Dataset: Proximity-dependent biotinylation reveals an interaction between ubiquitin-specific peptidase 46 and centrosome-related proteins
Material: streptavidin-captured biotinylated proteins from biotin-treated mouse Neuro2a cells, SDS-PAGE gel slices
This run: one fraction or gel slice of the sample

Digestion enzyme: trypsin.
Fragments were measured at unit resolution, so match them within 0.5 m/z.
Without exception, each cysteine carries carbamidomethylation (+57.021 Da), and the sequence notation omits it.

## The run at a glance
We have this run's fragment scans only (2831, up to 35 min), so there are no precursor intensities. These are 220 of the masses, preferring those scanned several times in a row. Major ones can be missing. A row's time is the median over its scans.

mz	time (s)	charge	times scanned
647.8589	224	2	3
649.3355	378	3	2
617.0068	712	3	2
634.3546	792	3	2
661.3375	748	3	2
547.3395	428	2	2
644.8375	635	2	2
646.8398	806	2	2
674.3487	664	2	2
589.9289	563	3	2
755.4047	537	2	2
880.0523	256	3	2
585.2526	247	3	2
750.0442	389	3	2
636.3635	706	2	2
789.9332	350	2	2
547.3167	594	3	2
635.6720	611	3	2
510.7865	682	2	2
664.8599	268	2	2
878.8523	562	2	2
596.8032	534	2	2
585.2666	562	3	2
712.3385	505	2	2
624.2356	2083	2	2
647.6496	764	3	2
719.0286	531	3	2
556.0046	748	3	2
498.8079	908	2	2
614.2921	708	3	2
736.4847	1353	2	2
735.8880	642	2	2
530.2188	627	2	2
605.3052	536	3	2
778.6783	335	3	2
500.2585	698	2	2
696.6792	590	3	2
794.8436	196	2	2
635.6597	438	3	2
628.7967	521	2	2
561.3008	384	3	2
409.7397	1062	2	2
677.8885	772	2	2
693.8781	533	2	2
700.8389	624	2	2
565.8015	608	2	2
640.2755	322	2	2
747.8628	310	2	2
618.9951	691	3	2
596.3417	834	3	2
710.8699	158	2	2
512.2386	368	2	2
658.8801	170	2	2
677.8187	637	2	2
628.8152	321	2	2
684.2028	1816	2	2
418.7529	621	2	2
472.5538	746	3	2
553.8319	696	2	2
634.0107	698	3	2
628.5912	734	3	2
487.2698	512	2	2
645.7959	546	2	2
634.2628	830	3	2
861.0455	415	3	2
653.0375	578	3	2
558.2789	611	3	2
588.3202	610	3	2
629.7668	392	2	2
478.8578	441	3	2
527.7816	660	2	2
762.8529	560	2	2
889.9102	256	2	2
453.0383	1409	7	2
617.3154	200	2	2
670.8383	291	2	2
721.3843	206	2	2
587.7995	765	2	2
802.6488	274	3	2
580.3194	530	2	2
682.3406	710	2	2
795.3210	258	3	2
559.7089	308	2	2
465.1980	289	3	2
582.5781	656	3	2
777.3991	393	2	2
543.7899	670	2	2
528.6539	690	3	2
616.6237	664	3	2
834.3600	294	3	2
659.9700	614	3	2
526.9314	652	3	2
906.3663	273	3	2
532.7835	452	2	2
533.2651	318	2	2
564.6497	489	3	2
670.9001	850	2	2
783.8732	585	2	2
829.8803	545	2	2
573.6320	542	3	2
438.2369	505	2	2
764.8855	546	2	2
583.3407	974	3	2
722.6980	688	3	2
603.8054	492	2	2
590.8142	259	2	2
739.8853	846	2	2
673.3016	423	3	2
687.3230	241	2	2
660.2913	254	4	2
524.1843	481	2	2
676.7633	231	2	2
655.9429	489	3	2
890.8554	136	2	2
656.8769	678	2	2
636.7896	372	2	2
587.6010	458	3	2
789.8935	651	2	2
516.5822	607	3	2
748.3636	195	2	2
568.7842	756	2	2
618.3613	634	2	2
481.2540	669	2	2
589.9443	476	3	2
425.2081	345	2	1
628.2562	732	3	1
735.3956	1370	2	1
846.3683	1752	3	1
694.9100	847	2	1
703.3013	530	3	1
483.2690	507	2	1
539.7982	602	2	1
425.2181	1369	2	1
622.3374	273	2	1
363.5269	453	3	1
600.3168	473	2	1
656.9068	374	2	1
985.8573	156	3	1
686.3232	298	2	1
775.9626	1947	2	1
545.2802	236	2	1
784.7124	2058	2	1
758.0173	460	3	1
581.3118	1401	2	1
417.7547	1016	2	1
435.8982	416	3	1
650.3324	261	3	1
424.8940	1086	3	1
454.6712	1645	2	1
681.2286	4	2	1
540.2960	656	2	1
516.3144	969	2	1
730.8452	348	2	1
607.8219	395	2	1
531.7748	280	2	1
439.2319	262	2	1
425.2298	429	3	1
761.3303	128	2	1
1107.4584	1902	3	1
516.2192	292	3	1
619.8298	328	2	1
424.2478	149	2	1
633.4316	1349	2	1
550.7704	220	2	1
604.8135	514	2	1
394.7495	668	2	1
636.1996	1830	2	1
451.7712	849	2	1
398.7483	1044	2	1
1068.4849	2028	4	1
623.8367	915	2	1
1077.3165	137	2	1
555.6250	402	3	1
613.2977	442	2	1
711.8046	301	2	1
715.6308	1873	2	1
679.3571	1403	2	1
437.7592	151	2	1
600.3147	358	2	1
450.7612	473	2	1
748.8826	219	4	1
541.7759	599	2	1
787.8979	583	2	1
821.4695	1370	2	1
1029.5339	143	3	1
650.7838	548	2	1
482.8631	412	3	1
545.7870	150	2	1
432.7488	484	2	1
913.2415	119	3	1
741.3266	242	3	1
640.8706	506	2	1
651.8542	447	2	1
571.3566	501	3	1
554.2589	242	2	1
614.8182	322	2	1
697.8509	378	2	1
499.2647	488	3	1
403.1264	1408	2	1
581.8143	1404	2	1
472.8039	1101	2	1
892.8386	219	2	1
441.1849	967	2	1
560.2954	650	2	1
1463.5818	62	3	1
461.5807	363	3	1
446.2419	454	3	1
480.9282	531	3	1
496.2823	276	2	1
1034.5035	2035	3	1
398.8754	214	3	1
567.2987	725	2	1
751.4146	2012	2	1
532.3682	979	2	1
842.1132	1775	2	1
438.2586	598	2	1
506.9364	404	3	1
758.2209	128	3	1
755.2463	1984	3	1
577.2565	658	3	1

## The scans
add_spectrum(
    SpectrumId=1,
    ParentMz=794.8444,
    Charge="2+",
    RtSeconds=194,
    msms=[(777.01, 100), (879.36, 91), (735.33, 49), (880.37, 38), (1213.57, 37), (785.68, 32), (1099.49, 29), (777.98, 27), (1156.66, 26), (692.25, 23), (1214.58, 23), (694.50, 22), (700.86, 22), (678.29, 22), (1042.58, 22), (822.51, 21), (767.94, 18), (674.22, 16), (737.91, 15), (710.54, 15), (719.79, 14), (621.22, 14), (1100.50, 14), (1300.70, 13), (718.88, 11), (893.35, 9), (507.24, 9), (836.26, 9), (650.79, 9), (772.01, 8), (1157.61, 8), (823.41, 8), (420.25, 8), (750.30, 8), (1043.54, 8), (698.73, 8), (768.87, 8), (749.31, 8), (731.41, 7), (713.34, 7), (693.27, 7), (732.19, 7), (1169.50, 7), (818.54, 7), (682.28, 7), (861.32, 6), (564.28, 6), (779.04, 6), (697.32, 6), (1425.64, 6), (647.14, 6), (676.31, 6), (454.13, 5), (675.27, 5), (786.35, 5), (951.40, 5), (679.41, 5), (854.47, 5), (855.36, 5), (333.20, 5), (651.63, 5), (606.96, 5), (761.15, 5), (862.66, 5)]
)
Interpretation: GGSSSGGGYGSGGGGSSSVK
Reliability: 99%
Protein: Keratin, type II cytoskeletal 2 epidermal (KRT2, P35908, Homo sapiens) (or a close relative), a common contaminant
Fragment ions: 333.20 y3; 420.25 y4; 507.24 y5; 564.28 y6; 621.22 y7; 678.29 y8; 735.33 y9; 822.51 y10; 879.36 y11; 1042.58 y12; 1099.49 y13; 1156.66 y14; 1213.57 y15; 1300.70 y16; 650.79 y16^2; 694.50 y17^2; 737.91 y18^2; 710.54 b9; 854.47 b11; 1169.50 b16; 861.32 y11-H2O; 692.25 b9-H2O; 749.31 b10-H2O; 836.26 b11-H2O; 893.35 b12-H2O; 682.28 a9; 785.68 p-H2O^2; 679.41 y8 isotope; 693.27 b9-H2O isotope; 823.41 y10 isotope; 880.37 y11 isotope; 1043.54 y12 isotope; 1100.50 y13 isotope; 1157.61 y14 isotope; 1214.58 y15 isotope

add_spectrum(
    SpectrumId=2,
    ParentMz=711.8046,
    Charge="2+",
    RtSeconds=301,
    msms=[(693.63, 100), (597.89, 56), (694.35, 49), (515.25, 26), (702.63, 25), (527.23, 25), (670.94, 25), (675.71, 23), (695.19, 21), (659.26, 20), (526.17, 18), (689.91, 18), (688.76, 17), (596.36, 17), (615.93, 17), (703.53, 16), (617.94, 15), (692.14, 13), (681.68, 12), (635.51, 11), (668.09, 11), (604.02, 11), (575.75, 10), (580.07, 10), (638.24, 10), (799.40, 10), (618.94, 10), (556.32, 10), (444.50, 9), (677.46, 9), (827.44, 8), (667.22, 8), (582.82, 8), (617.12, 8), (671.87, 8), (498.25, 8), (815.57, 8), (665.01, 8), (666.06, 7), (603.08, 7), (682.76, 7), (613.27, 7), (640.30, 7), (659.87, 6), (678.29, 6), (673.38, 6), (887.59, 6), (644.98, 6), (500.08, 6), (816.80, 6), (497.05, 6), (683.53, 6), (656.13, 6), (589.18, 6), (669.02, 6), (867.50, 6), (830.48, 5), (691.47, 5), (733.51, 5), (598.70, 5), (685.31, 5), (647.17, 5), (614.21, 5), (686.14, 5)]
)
Interpretation: [-17.0265]-QSSSYGPHGYGSGR
Reliability: 95%
Protein: Hornerin (HRNR, Q86YZ3, Homo sapiens), a common contaminant
Fragment ions: 596.36 y6; 830.48 y8; 444.50 y9^2; 827.44 b8

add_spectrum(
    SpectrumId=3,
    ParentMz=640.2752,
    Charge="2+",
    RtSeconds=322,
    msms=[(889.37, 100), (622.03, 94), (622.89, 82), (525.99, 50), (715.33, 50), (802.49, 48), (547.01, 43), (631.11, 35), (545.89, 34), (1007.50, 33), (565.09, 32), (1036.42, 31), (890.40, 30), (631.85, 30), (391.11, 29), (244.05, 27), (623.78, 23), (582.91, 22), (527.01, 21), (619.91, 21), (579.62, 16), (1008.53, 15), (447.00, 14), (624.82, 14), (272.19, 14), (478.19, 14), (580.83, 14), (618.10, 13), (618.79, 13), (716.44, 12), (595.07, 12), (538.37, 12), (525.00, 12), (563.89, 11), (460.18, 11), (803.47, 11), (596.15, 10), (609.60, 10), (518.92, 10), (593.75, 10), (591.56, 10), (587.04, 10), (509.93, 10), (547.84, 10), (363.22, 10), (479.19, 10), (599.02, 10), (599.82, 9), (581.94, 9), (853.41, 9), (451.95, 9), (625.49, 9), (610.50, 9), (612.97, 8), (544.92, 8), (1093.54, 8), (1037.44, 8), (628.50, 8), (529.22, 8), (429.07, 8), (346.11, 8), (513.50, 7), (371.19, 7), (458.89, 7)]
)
Interpretation: DAGFSSPDGSDPK
Reliability: 99%
Protein: WD repeat-containing protein 48 (Wdr48, Q8BH57)
Fragment ions: 618.10 y6; 715.33 y7; 802.49 y8; 889.37 y9; 1036.42 y10; 518.92 y10^2; 1093.54 y11; 582.91 y12^2; 391.11 b4; 478.19 b5; 565.09 b6; 429.07 y4-NH3; 460.18 b5-H2O; 363.22 a4; 244.05 b3 or y2; 631.11 p-H2O^2; 716.44 y7 isotope; 803.47 y8 isotope; 890.40 y9 isotope; 1037.44 y10 isotope

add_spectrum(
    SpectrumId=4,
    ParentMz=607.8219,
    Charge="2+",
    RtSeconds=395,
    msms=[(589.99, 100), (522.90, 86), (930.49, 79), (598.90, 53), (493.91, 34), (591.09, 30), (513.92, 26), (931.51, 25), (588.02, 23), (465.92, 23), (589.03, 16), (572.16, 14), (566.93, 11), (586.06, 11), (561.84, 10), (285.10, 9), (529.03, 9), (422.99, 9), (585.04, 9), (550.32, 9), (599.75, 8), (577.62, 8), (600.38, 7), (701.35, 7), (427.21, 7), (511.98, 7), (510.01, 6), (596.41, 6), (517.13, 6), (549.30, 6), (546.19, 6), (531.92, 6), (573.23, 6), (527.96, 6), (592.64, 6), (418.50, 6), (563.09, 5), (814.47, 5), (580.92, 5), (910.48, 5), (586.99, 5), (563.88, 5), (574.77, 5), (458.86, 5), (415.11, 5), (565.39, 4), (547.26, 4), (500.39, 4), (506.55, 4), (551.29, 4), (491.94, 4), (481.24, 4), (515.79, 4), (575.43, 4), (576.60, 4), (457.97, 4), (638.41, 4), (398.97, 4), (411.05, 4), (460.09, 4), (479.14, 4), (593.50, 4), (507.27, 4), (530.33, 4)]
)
Interpretation: GLNPGQETLASK
Reliability: 90%
Protein: Small kinetochore-associated protein (Knstrn, Q9D9Z1)
Fragment ions: 930.49 y9; 465.92 y9^2; 522.90 y10^2; 285.10 b3; 910.48 b9; 513.92 y10-H2O^2; 549.30 b6-H2O; 550.32 b6-NH3; 598.90 p-H2O^2; 551.29 b6-NH3 isotope; 931.51 y9 isotope

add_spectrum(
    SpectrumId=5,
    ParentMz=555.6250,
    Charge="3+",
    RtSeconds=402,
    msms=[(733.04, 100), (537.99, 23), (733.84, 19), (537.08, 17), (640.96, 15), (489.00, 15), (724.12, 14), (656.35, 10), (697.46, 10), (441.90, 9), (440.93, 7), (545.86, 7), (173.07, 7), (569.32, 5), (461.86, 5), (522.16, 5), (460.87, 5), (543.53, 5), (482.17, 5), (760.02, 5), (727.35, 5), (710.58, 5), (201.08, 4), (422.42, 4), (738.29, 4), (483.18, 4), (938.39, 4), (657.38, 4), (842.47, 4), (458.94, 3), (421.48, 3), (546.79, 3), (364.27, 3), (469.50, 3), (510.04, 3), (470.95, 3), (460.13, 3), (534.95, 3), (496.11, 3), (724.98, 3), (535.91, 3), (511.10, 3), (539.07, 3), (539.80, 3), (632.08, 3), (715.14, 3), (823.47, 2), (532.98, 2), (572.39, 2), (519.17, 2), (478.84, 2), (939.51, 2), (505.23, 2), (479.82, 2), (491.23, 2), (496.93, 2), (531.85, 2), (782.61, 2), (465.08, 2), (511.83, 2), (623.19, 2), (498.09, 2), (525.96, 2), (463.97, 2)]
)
Interpretation: TVAIHSDVDASSVHVK
Reliability: 99%
Protein: Propionyl-CoA carboxylase alpha chain, mitochondrial (Pcca, Q91ZA3)
Fragment ions: 482.17 y4; 569.32 y5; 656.35 y6; 727.35 y7; 842.47 y8; 572.39 y11^2; 640.96 y12^2; 697.46 y13^2; 733.04 y14^2; 489.00 y14^3; 201.08 b2; 823.47 b8; 938.39 b9; 173.07 a2; 657.38 y6 isotope; 939.51 b9 isotope

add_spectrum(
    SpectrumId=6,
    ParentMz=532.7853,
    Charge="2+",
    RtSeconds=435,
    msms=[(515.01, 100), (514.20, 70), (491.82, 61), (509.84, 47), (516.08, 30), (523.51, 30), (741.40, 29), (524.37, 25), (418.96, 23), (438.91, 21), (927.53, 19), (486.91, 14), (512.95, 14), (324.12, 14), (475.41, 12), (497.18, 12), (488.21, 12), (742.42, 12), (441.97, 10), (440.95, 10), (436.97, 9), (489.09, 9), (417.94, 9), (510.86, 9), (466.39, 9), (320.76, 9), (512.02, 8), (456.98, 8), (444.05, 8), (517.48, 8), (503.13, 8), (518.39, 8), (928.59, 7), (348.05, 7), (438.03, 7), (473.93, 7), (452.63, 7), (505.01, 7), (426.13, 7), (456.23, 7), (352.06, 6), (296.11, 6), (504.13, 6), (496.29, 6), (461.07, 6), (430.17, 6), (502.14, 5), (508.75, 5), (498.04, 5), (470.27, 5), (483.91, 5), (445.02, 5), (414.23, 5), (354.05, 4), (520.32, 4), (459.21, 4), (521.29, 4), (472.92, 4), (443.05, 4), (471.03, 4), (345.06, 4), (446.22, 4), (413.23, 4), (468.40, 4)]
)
Interpretation: HWGGNVLGPK
Reliability: 90%
Protein: Large ribosomal subunit protein eL8 (Rpl7a, P12970)
Fragment ions: 414.23 y4; 741.40 y8; 927.53 y9; 324.12 b2; 496.29 y5-NH3; 296.11 a2; 523.51 p-H2O^2; 742.42 y8 isotope; 928.59 y9 isotope

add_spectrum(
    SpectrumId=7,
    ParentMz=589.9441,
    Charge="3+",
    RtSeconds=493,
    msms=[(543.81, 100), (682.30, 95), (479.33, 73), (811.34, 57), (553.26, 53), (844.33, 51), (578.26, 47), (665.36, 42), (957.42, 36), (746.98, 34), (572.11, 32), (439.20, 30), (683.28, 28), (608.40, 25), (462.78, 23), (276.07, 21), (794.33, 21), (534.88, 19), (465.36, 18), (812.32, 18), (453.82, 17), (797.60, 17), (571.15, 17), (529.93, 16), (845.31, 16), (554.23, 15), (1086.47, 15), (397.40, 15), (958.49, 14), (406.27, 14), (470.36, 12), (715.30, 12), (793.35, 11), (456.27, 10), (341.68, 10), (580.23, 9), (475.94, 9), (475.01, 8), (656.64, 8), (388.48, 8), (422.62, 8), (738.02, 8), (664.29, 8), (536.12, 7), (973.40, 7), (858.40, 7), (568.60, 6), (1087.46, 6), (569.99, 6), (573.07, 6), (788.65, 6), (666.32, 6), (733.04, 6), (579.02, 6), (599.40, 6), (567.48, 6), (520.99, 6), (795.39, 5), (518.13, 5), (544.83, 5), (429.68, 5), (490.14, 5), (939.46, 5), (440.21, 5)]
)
Interpretation: VVHSYEELEENYTR
Reliability: 99%
Protein: Pyruvate carboxylase, mitochondrial (Pc, Q05920)
Fragment ions: 276.07 y2; 439.20 y3; 553.26 y4; 682.30 y5; 341.68 y5^2; 811.34 y6; 406.27 y6^2; 462.78 y7^2; 715.30 b6; 844.33 b7; 422.62 b7^2; 957.42 b8; 479.33 b8^2; 1086.47 b9; 543.81 b9^2; 608.40 b10^2; 665.36 b11^2; 746.98 b12^2; 797.60 b13^2; 793.35 y6-H2O; 794.33 y6-NH3; 453.82 y7-H2O^2; 939.46 b8-H2O; 470.36 b8-H2O^2; 534.88 b9-H2O^2; 599.40 b10-H2O^2; 440.21 y3 isotope; 554.23 y4 isotope; 683.28 y5 isotope; 795.39 y6-NH3 isotope; 812.32 y6 isotope; 845.31 b7 isotope; 958.49 b8 isotope; 1087.46 b9 isotope

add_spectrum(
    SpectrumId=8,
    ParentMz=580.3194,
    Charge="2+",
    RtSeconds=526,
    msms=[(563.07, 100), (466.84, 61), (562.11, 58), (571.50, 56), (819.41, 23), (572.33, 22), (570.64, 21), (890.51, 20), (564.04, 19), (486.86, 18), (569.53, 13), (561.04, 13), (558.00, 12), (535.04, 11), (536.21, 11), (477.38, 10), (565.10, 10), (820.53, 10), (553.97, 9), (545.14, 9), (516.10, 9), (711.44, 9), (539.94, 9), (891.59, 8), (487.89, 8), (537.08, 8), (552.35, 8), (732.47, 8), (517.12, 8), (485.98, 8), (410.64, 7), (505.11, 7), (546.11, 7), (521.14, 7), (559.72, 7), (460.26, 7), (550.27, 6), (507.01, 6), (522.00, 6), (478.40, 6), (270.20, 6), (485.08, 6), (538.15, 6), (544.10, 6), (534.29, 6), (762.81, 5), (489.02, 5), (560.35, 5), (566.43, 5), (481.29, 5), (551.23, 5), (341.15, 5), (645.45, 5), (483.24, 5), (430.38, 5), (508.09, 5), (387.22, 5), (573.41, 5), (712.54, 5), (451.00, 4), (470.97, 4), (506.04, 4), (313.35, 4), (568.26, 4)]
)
Interpretation: IGVASSEELVR
Reliability: 99%
Protein: Synaptosomal-associated protein 29 (Snap29, Q9ERB0)
Fragment ions: 387.22 y3; 516.10 y4; 645.45 y5; 732.47 y6; 819.41 y7; 890.51 y8; 270.20 b3; 341.15 b4; 313.35 a4; 571.50 p-H2O^2; 820.53 y7 isotope; 891.59 y8 isotope

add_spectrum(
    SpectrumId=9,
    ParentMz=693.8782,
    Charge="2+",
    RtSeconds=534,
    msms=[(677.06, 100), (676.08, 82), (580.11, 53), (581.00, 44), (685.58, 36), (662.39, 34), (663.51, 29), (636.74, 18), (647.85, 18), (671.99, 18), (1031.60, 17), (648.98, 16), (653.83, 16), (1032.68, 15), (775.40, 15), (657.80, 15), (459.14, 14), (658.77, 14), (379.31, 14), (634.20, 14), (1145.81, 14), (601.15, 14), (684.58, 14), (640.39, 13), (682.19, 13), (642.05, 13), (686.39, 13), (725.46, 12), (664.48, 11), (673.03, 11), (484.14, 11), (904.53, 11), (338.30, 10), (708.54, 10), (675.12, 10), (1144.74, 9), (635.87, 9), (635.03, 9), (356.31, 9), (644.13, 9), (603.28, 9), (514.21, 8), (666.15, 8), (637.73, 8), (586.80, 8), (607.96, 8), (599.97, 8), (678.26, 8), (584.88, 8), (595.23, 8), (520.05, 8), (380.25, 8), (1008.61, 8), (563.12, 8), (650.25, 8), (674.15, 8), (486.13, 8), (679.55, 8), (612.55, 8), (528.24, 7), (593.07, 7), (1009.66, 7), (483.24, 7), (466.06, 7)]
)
Interpretation: NKLQQLPADFGR
Reliability: 99%
Protein: Leucine-rich repeat-containing protein 59 (Lrrc59, Q922Q8)
Fragment ions: 379.31 y3; 662.39 y6; 775.40 y7; 1031.60 y9; 1144.74 y10; 356.31 b3; 484.14 b4; 612.55 b5; 725.46 b6; 1008.61 b9; 338.30 b3-H2O; 595.23 b5-NH3; 708.54 b6-NH3

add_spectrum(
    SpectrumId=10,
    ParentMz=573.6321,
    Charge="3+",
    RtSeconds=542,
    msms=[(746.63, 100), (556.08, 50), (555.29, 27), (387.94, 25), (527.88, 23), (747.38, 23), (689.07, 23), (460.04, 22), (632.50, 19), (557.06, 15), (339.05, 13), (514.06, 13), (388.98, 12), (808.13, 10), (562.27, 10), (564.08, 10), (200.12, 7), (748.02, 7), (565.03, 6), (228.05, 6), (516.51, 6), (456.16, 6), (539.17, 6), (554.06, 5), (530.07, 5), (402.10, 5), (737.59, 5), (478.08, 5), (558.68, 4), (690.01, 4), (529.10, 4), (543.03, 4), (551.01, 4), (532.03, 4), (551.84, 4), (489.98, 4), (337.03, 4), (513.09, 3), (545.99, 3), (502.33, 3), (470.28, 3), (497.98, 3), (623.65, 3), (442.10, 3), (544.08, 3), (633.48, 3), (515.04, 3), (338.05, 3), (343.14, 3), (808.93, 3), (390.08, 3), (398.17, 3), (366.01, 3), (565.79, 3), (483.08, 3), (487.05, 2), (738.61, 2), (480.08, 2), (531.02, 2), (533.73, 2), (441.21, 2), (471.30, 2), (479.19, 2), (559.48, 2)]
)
Interpretation: NLDIERPTYTNLNR
Reliability: 99%
Protein: Tubulin alpha-1A chain (Tuba1a, P68369) (or a close relative)
Fragment ions: 402.10 y3; 632.50 y10^2; 689.07 y11^2; 746.63 y12^2; 228.05 b2; 343.14 b3; 456.16 b4; 200.12 a2

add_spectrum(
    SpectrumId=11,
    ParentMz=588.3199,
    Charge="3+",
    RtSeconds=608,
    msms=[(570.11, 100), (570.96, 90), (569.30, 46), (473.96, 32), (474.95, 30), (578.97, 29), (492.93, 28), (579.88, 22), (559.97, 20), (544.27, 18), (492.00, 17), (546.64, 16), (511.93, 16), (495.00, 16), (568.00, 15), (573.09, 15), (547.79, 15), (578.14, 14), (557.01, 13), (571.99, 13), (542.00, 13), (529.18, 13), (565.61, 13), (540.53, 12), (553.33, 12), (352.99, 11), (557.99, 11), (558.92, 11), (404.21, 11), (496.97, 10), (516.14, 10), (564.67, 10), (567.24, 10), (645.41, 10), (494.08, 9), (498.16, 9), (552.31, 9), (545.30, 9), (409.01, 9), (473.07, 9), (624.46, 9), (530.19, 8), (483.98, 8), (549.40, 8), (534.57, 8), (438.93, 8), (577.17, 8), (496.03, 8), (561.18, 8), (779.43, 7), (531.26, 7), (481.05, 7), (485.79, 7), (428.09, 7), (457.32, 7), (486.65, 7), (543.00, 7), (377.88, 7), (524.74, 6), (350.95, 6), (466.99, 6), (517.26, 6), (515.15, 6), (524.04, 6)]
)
Interpretation: AKSHLELPLEENLNR
Reliability: 90%
Protein: Coiled-coil domain-containing protein 124 (Ccdc124, Q9D8X2)
Fragment ions: 516.14 y4; 645.41 y5; 549.40 y9^2; 779.43 b7; 438.93 b8^2; 559.97 b10^2; 624.46 b11^2

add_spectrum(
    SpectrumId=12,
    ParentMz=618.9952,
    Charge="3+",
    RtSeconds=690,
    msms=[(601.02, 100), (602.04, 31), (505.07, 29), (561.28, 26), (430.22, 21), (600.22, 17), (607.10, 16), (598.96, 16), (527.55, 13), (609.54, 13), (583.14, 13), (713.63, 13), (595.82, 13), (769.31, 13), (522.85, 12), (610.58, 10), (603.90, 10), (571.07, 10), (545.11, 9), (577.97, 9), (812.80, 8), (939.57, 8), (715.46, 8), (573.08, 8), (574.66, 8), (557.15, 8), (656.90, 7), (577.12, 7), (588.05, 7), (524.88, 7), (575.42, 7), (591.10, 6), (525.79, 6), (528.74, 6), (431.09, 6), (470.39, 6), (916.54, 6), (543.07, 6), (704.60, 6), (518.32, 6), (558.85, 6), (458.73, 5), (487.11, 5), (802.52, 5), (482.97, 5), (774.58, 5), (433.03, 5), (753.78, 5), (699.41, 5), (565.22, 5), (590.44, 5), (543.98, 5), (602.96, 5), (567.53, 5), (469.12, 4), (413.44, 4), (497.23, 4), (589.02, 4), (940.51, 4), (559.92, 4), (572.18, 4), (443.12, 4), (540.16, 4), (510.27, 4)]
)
Interpretation: SGYGKYLGINSDGLVVGR
Reliability: 99%
Protein: Protein FRG1 (Frg1, P97376)
Fragment ions: 430.22 y4; 715.46 y7; 802.52 y8; 916.54 y9; 769.31 b7; 939.57 b9; 527.55 b10^2; 713.63 b14^2; 812.80 b16^2; 571.07 b11^2 or y16^3; 600.22 y6 or y12^2; 431.09 y4 isotope; 940.51 b9 isotope

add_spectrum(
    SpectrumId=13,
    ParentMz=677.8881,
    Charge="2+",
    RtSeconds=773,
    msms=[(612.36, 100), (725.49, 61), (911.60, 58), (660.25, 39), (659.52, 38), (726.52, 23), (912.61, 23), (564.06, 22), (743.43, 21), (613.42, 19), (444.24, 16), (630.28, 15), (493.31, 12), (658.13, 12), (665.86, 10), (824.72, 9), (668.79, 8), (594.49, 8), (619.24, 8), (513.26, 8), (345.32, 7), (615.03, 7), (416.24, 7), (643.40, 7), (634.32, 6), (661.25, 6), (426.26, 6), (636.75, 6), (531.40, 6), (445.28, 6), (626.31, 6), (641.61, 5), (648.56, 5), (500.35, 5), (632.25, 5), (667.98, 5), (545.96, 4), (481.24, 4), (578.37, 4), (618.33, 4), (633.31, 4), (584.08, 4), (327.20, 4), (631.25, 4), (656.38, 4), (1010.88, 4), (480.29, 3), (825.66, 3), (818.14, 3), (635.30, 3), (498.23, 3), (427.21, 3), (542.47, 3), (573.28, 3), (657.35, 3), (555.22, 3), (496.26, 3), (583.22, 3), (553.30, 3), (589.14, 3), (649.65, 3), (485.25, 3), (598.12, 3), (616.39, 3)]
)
Interpretation: SADAVSVIPVLQR
Reliability: 99%
Protein: ADP-sugar pyrophosphatase (Nudt5, Q9JKX6)
Fragment ions: 612.36 y5; 725.49 y6; 824.72 y7; 911.60 y8; 444.24 b5; 531.40 b6; 630.28 b7; 743.43 b8; 594.49 y5-H2O; 327.20 b4-H2O; 426.26 b5-H2O; 513.26 b6-H2O; 668.79 p-H2O^2; 445.28 b5 isotope; 613.42 y5 isotope; 631.25 b7 isotope; 726.52 y6 isotope; 825.66 y7 isotope; 912.61 y8 isotope

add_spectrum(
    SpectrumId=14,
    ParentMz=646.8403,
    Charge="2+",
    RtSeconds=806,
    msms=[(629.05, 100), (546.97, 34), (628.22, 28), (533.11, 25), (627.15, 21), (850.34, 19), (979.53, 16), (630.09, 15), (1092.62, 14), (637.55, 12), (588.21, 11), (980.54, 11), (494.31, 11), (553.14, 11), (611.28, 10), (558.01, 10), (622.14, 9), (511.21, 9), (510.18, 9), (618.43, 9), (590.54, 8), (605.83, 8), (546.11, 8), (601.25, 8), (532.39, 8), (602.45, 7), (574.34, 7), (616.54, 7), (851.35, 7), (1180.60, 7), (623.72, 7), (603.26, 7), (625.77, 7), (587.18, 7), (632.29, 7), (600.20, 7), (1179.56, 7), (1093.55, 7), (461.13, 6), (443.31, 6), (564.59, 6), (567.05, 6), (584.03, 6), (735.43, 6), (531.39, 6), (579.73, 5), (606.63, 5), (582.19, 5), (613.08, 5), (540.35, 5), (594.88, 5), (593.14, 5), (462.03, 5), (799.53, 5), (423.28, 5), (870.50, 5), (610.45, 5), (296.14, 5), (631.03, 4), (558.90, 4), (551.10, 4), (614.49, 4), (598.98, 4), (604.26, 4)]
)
Interpretation: ISLEDIQAFEK
Reliability: 99%
Protein: DnaJ homolog subfamily C member 9 (Dnajc9, Q91WN1)
Fragment ions: 423.28 y3; 494.31 y4; 622.14 y5; 735.43 y6; 850.34 y7; 979.53 y8; 1092.62 y9; 546.97 y9^2; 1179.56 y10; 590.54 y10^2; 443.31 b4; 799.53 b7; 870.50 b8; 296.14 b3-H2O; 540.35 b5-H2O; 851.35 y7 isotope; 980.54 y8 isotope; 1093.55 y9 isotope

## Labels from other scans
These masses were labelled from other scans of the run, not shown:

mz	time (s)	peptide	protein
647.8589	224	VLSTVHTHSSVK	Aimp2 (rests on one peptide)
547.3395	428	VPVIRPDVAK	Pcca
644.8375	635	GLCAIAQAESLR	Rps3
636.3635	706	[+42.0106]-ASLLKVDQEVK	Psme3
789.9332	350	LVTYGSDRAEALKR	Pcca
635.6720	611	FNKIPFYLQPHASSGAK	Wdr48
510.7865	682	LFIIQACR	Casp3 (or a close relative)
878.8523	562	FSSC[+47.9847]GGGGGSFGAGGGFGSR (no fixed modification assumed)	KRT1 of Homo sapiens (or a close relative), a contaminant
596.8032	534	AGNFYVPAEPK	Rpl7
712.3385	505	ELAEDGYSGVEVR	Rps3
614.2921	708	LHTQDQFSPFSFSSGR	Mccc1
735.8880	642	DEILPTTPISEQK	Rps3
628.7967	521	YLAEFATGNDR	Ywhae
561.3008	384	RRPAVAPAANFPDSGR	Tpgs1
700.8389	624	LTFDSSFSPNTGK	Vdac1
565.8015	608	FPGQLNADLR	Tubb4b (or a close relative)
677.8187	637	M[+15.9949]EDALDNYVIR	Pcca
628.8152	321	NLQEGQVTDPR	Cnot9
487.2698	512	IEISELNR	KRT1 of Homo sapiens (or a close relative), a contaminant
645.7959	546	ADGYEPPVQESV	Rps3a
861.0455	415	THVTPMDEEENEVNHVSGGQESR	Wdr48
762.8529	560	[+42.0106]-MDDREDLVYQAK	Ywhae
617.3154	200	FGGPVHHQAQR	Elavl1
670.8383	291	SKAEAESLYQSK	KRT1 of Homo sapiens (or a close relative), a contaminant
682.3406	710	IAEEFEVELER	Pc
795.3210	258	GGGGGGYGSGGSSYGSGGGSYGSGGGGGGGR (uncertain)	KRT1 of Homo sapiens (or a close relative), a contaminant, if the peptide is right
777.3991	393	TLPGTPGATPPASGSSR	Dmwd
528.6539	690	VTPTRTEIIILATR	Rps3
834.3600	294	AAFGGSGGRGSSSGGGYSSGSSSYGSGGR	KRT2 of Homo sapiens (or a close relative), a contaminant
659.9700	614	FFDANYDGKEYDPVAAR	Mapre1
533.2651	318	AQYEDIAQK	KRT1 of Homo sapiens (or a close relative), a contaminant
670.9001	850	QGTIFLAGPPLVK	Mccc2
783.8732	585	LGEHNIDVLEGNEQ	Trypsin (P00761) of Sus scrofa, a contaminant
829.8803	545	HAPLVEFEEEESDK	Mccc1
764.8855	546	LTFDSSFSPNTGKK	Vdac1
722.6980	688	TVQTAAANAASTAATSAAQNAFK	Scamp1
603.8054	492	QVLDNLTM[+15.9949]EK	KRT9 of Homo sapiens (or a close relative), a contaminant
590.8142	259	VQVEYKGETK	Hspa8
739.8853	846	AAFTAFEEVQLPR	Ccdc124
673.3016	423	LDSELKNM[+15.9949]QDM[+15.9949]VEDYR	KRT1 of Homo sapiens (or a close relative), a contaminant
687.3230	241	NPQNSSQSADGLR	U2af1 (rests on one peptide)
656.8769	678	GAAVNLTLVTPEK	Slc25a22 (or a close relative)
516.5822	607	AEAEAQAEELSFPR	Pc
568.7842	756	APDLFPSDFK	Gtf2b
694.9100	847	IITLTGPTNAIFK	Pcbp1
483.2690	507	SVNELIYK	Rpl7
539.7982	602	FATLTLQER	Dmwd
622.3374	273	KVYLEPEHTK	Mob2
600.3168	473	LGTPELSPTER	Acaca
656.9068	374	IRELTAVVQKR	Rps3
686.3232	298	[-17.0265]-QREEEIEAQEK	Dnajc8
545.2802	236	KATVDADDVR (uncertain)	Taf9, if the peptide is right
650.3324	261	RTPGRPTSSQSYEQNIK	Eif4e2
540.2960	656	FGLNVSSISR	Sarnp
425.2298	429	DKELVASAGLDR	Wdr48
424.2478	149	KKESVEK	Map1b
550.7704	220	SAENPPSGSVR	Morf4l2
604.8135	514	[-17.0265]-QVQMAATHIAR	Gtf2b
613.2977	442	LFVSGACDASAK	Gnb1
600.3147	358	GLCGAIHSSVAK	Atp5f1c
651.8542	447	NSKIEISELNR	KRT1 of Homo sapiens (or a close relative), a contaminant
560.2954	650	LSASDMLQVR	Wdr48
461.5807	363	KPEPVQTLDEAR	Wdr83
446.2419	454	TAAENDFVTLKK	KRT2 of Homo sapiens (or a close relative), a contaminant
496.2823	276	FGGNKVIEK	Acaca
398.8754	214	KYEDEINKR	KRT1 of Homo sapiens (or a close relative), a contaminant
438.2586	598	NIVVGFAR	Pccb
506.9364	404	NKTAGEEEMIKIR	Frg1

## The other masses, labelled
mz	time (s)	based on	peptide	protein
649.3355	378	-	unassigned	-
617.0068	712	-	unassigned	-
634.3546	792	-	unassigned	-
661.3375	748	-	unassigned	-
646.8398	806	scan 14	ISLEDIQAFEK	Dnajc9
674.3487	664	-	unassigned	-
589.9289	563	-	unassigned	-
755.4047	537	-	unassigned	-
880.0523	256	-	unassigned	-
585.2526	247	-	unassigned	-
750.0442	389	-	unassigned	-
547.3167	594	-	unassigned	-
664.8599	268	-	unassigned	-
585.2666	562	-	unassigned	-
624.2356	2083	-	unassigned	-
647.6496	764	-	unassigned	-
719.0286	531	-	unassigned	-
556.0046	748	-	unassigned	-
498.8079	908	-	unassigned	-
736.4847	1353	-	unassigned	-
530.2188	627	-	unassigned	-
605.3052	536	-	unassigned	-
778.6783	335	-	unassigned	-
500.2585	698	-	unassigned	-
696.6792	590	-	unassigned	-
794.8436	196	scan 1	GGSSSGGGYGSGGGGSSSVK	KRT2 of Homo sapiens (or a close relative), a contaminant
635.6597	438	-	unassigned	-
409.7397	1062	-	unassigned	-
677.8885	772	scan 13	SADAVSVIPVLQR	Nudt5
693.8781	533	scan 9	NKLQQLPADFGR	Lrrc59
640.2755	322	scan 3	DAGFSSPDGSDPK	Wdr48
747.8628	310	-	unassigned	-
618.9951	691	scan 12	SGYGKYLGINSDGLVVGR	Frg1
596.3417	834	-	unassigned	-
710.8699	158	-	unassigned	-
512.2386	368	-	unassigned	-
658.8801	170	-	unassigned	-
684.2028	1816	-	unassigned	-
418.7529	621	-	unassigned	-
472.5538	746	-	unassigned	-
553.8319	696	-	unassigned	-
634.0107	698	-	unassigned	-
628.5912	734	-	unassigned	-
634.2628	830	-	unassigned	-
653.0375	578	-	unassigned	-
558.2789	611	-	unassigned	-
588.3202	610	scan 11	AKSHLELPLEENLNR	Ccdc124
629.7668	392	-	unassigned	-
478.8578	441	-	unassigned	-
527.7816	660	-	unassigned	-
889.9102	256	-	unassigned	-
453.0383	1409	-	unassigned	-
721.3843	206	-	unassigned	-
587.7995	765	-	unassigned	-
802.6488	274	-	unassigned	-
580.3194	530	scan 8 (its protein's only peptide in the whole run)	IGVASSEELVR	Snap29 (rests on one peptide)
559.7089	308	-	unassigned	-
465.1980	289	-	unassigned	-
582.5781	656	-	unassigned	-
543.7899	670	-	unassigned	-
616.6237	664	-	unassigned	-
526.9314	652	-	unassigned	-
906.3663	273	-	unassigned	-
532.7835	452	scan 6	HWGGNVLGPK	Rpl7a
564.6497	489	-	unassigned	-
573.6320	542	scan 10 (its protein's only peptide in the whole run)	NLDIERPTYTNLNR	Tuba1a (or a close relative) (rests on one peptide)
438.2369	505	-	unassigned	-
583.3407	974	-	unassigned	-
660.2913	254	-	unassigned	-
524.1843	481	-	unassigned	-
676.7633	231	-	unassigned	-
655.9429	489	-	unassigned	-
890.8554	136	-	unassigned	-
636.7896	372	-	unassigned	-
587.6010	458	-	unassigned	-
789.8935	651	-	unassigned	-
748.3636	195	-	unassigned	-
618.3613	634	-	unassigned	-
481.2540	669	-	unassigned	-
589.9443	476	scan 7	VVHSYEELEENYTR	Pc
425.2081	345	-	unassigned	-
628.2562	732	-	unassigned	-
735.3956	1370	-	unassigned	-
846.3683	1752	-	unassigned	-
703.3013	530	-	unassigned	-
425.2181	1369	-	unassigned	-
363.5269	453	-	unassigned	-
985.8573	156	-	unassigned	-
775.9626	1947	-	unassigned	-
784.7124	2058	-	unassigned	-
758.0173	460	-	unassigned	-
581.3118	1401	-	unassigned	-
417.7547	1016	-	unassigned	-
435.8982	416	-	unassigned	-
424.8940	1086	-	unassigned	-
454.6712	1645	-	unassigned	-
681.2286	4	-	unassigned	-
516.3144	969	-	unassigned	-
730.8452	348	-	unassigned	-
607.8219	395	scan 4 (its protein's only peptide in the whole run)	GLNPGQETLASK	Knstrn (rests on one peptide)
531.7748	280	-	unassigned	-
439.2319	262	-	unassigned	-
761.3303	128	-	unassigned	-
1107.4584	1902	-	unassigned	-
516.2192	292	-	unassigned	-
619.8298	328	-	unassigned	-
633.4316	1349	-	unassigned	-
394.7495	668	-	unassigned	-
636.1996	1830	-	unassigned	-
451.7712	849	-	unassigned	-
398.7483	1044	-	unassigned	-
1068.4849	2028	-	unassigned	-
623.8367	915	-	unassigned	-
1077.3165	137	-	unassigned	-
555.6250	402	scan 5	TVAIHSDVDASSVHVK	Pcca
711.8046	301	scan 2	[-17.0265]-QSSSYGPHGYGSGR	HRNR of Homo sapiens, a contaminant
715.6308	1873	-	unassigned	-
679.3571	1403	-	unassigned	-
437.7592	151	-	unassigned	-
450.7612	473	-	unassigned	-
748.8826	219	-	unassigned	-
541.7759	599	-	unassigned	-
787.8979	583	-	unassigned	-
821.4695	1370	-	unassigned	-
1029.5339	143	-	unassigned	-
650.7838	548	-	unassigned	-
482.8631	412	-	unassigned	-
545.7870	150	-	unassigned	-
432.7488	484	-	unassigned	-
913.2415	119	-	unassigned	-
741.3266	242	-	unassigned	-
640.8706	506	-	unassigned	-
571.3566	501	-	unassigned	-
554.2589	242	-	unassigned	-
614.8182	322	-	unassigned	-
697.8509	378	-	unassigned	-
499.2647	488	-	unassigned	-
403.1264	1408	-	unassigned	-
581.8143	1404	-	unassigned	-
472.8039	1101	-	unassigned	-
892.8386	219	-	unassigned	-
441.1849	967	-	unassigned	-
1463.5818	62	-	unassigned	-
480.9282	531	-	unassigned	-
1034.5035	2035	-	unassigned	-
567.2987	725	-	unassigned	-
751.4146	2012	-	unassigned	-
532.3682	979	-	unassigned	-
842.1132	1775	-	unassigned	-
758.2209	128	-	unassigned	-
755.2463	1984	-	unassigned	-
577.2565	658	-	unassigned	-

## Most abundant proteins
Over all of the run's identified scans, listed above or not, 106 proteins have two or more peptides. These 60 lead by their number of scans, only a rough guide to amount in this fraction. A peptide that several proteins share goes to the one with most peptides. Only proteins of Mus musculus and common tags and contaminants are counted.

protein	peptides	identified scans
Keratin, type II cytoskeletal 1 (KRT1, P04264, Homo sapiens), a common contaminant	38	55
Pyruvate carboxylase, mitochondrial (Pc, Q05920)	29	34
Protein FRG1 (Frg1, P97376)	20	33
Acetyl-CoA carboxylase 1 (Acaca, Q5SWU9)	25	30
Keratin, type I cytoskeletal 10 (KRT10, P13645, Homo sapiens), a common contaminant	23	28
Small ribosomal subunit protein uS3 (Rps3, P62908)	19	28
Keratin, type I cytoskeletal 9 (KRT9, P35527, Homo sapiens), a common contaminant	18	28
WD repeat-containing protein 48 (Wdr48, Q8BH57)	17	24
Small ribosomal subunit protein eS1 (Rps3a, P97351)	15	21
Keratin, type II cytoskeletal 2 epidermal (KRT2, P35908, Homo sapiens), a common contaminant	15	19
Propionyl-CoA carboxylase alpha chain, mitochondrial (Pcca, Q91ZA3)	14	18
Trypsin (P00761, Sus scrofa), a common contaminant	3	16
Coiled-coil domain-containing protein 124 (Ccdc124, Q9D8X2)	10	14
Propionyl-CoA carboxylase beta chain, mitochondrial (Pccb, Q99MN9)	11	13
Methylcrotonoyl-CoA carboxylase beta chain, mitochondrial (Mccc2, Q3ULD5)	11	13
Large ribosomal subunit protein uL30 (Rpl7, P14148)	9	11
Methylcrotonoyl-CoA carboxylase subunit alpha, mitochondrial (Mccc1, Q99MR8)	9	11
Prohibitin-2 (Phb2, O35129)	10	10
Electron transfer flavoprotein subunit alpha, mitochondrial (Etfa, Q99LC5)	8	10
ATP synthase F(1) complex subunit gamma, mitochondrial (Atp5f1c, Q91VR2)	9	9
WD repeat-containing protein 20 (Wdr20, Q3UWE6)	7	9
Non-selective voltage-gated ion channel VDAC1 (Vdac1, Q60932)	6	9
SAP domain-containing ribonucleoprotein (Sarnp, Q9D1J3)	8	8
F-actin-capping protein subunit beta (Capzb, P47757)	7	8
WD repeat domain-containing protein 83 (Wdr83, Q9DAJ4)	6	8
Leucine-rich repeat-containing protein 59 (Lrrc59, Q922Q8)	6	8
Coatomer subunit epsilon (Cope, O89079)	6	8
ADP-sugar pyrophosphatase (Nudt5, Q9JKX6)	5	8
Serine/threonine-protein phosphatase 6 catalytic subunit (Ppp6c, Q9CQR6)	6	7
L-lactate dehydrogenase A chain (Ldha, P06151)	6	7
Cyclin-dependent kinase 1 (Cdk1, P11440)	6	7
Keratin, type I cytoskeletal 14 (KRT14, P02533, Homo sapiens), a common contaminant	6	7
Small ribosomal subunit protein uS5 (Rps2, P25444)	5	7
Outer kinetochore KNL1 complex subunit ZWINT (Zwint, Q9CQU5)	5	7
Small ribosomal subunit protein RACK1 (Rack1, P68040)	6	6
Heat shock cognate 71 kDa protein (Hspa8, P63017)	6	6
Microtubule-associated protein 1B (Map1b, P14873)	6	6
Keratin, type II cytoskeletal 5 (KRT5, P13647, Homo sapiens), a common contaminant	6	6
WD repeat-containing protein 82 (Wdr82, Q8BFQ4)	5	6
Tubulin-folding cofactor B (Tbcb, Q9D1E6)	5	6
DnaJ homolog subfamily C member 8 (Dnajc8, Q6NZB0)	5	6
Hornerin (HRNR, Q86YZ3, Homo sapiens), a common contaminant	5	6
Transcription initiation factor IIB (Gtf2b, P62915)	5	5
Vesicle transport protein USE1 (Use1, Q9CQ56)	5	5
Eukaryotic translation initiation factor 4H (Eif4h, Q9WUK2)	5	5
TIP41-like protein (Tiprl, Q8BH58)	5	5
Tubulin beta-4B chain (Tubb4b, P68372) (or a close relative)	4	5
Large ribosomal subunit protein uL2 (Rpl8, P62918)	4	5
Proteasome activator complex subunit 3 (Psme3, P61290)	4	5
Eukaryotic translation initiation factor 4E type 2 (Eif4e2, Q8BMB3)	3	5
Centromere protein H (Cenph, Q9QYM8)	4	4
Large ribosomal subunit protein eL8 (Rpl7a, P12970)	4	4
Elongation factor 1-beta (Eef1b, O70251)	4	4
Protein FAM76A (Fam76a, Q922G2)	4	4
Small ribosomal subunit protein eS6 (Rps6, P62754)	4	4
Calponin-2 (Cnn2, Q08093)	4	4
Dimethyladenosine transferase (Dimt1, Q9D0D4)	4	4
D-beta-hydroxybutyrate dehydrogenase, mitochondrial (Bdh1, Q80XN0)	3	4
Caspase-3 (Casp3, P70677)	3	4
14-3-3 protein epsilon (Ywhae, P62259)	3	4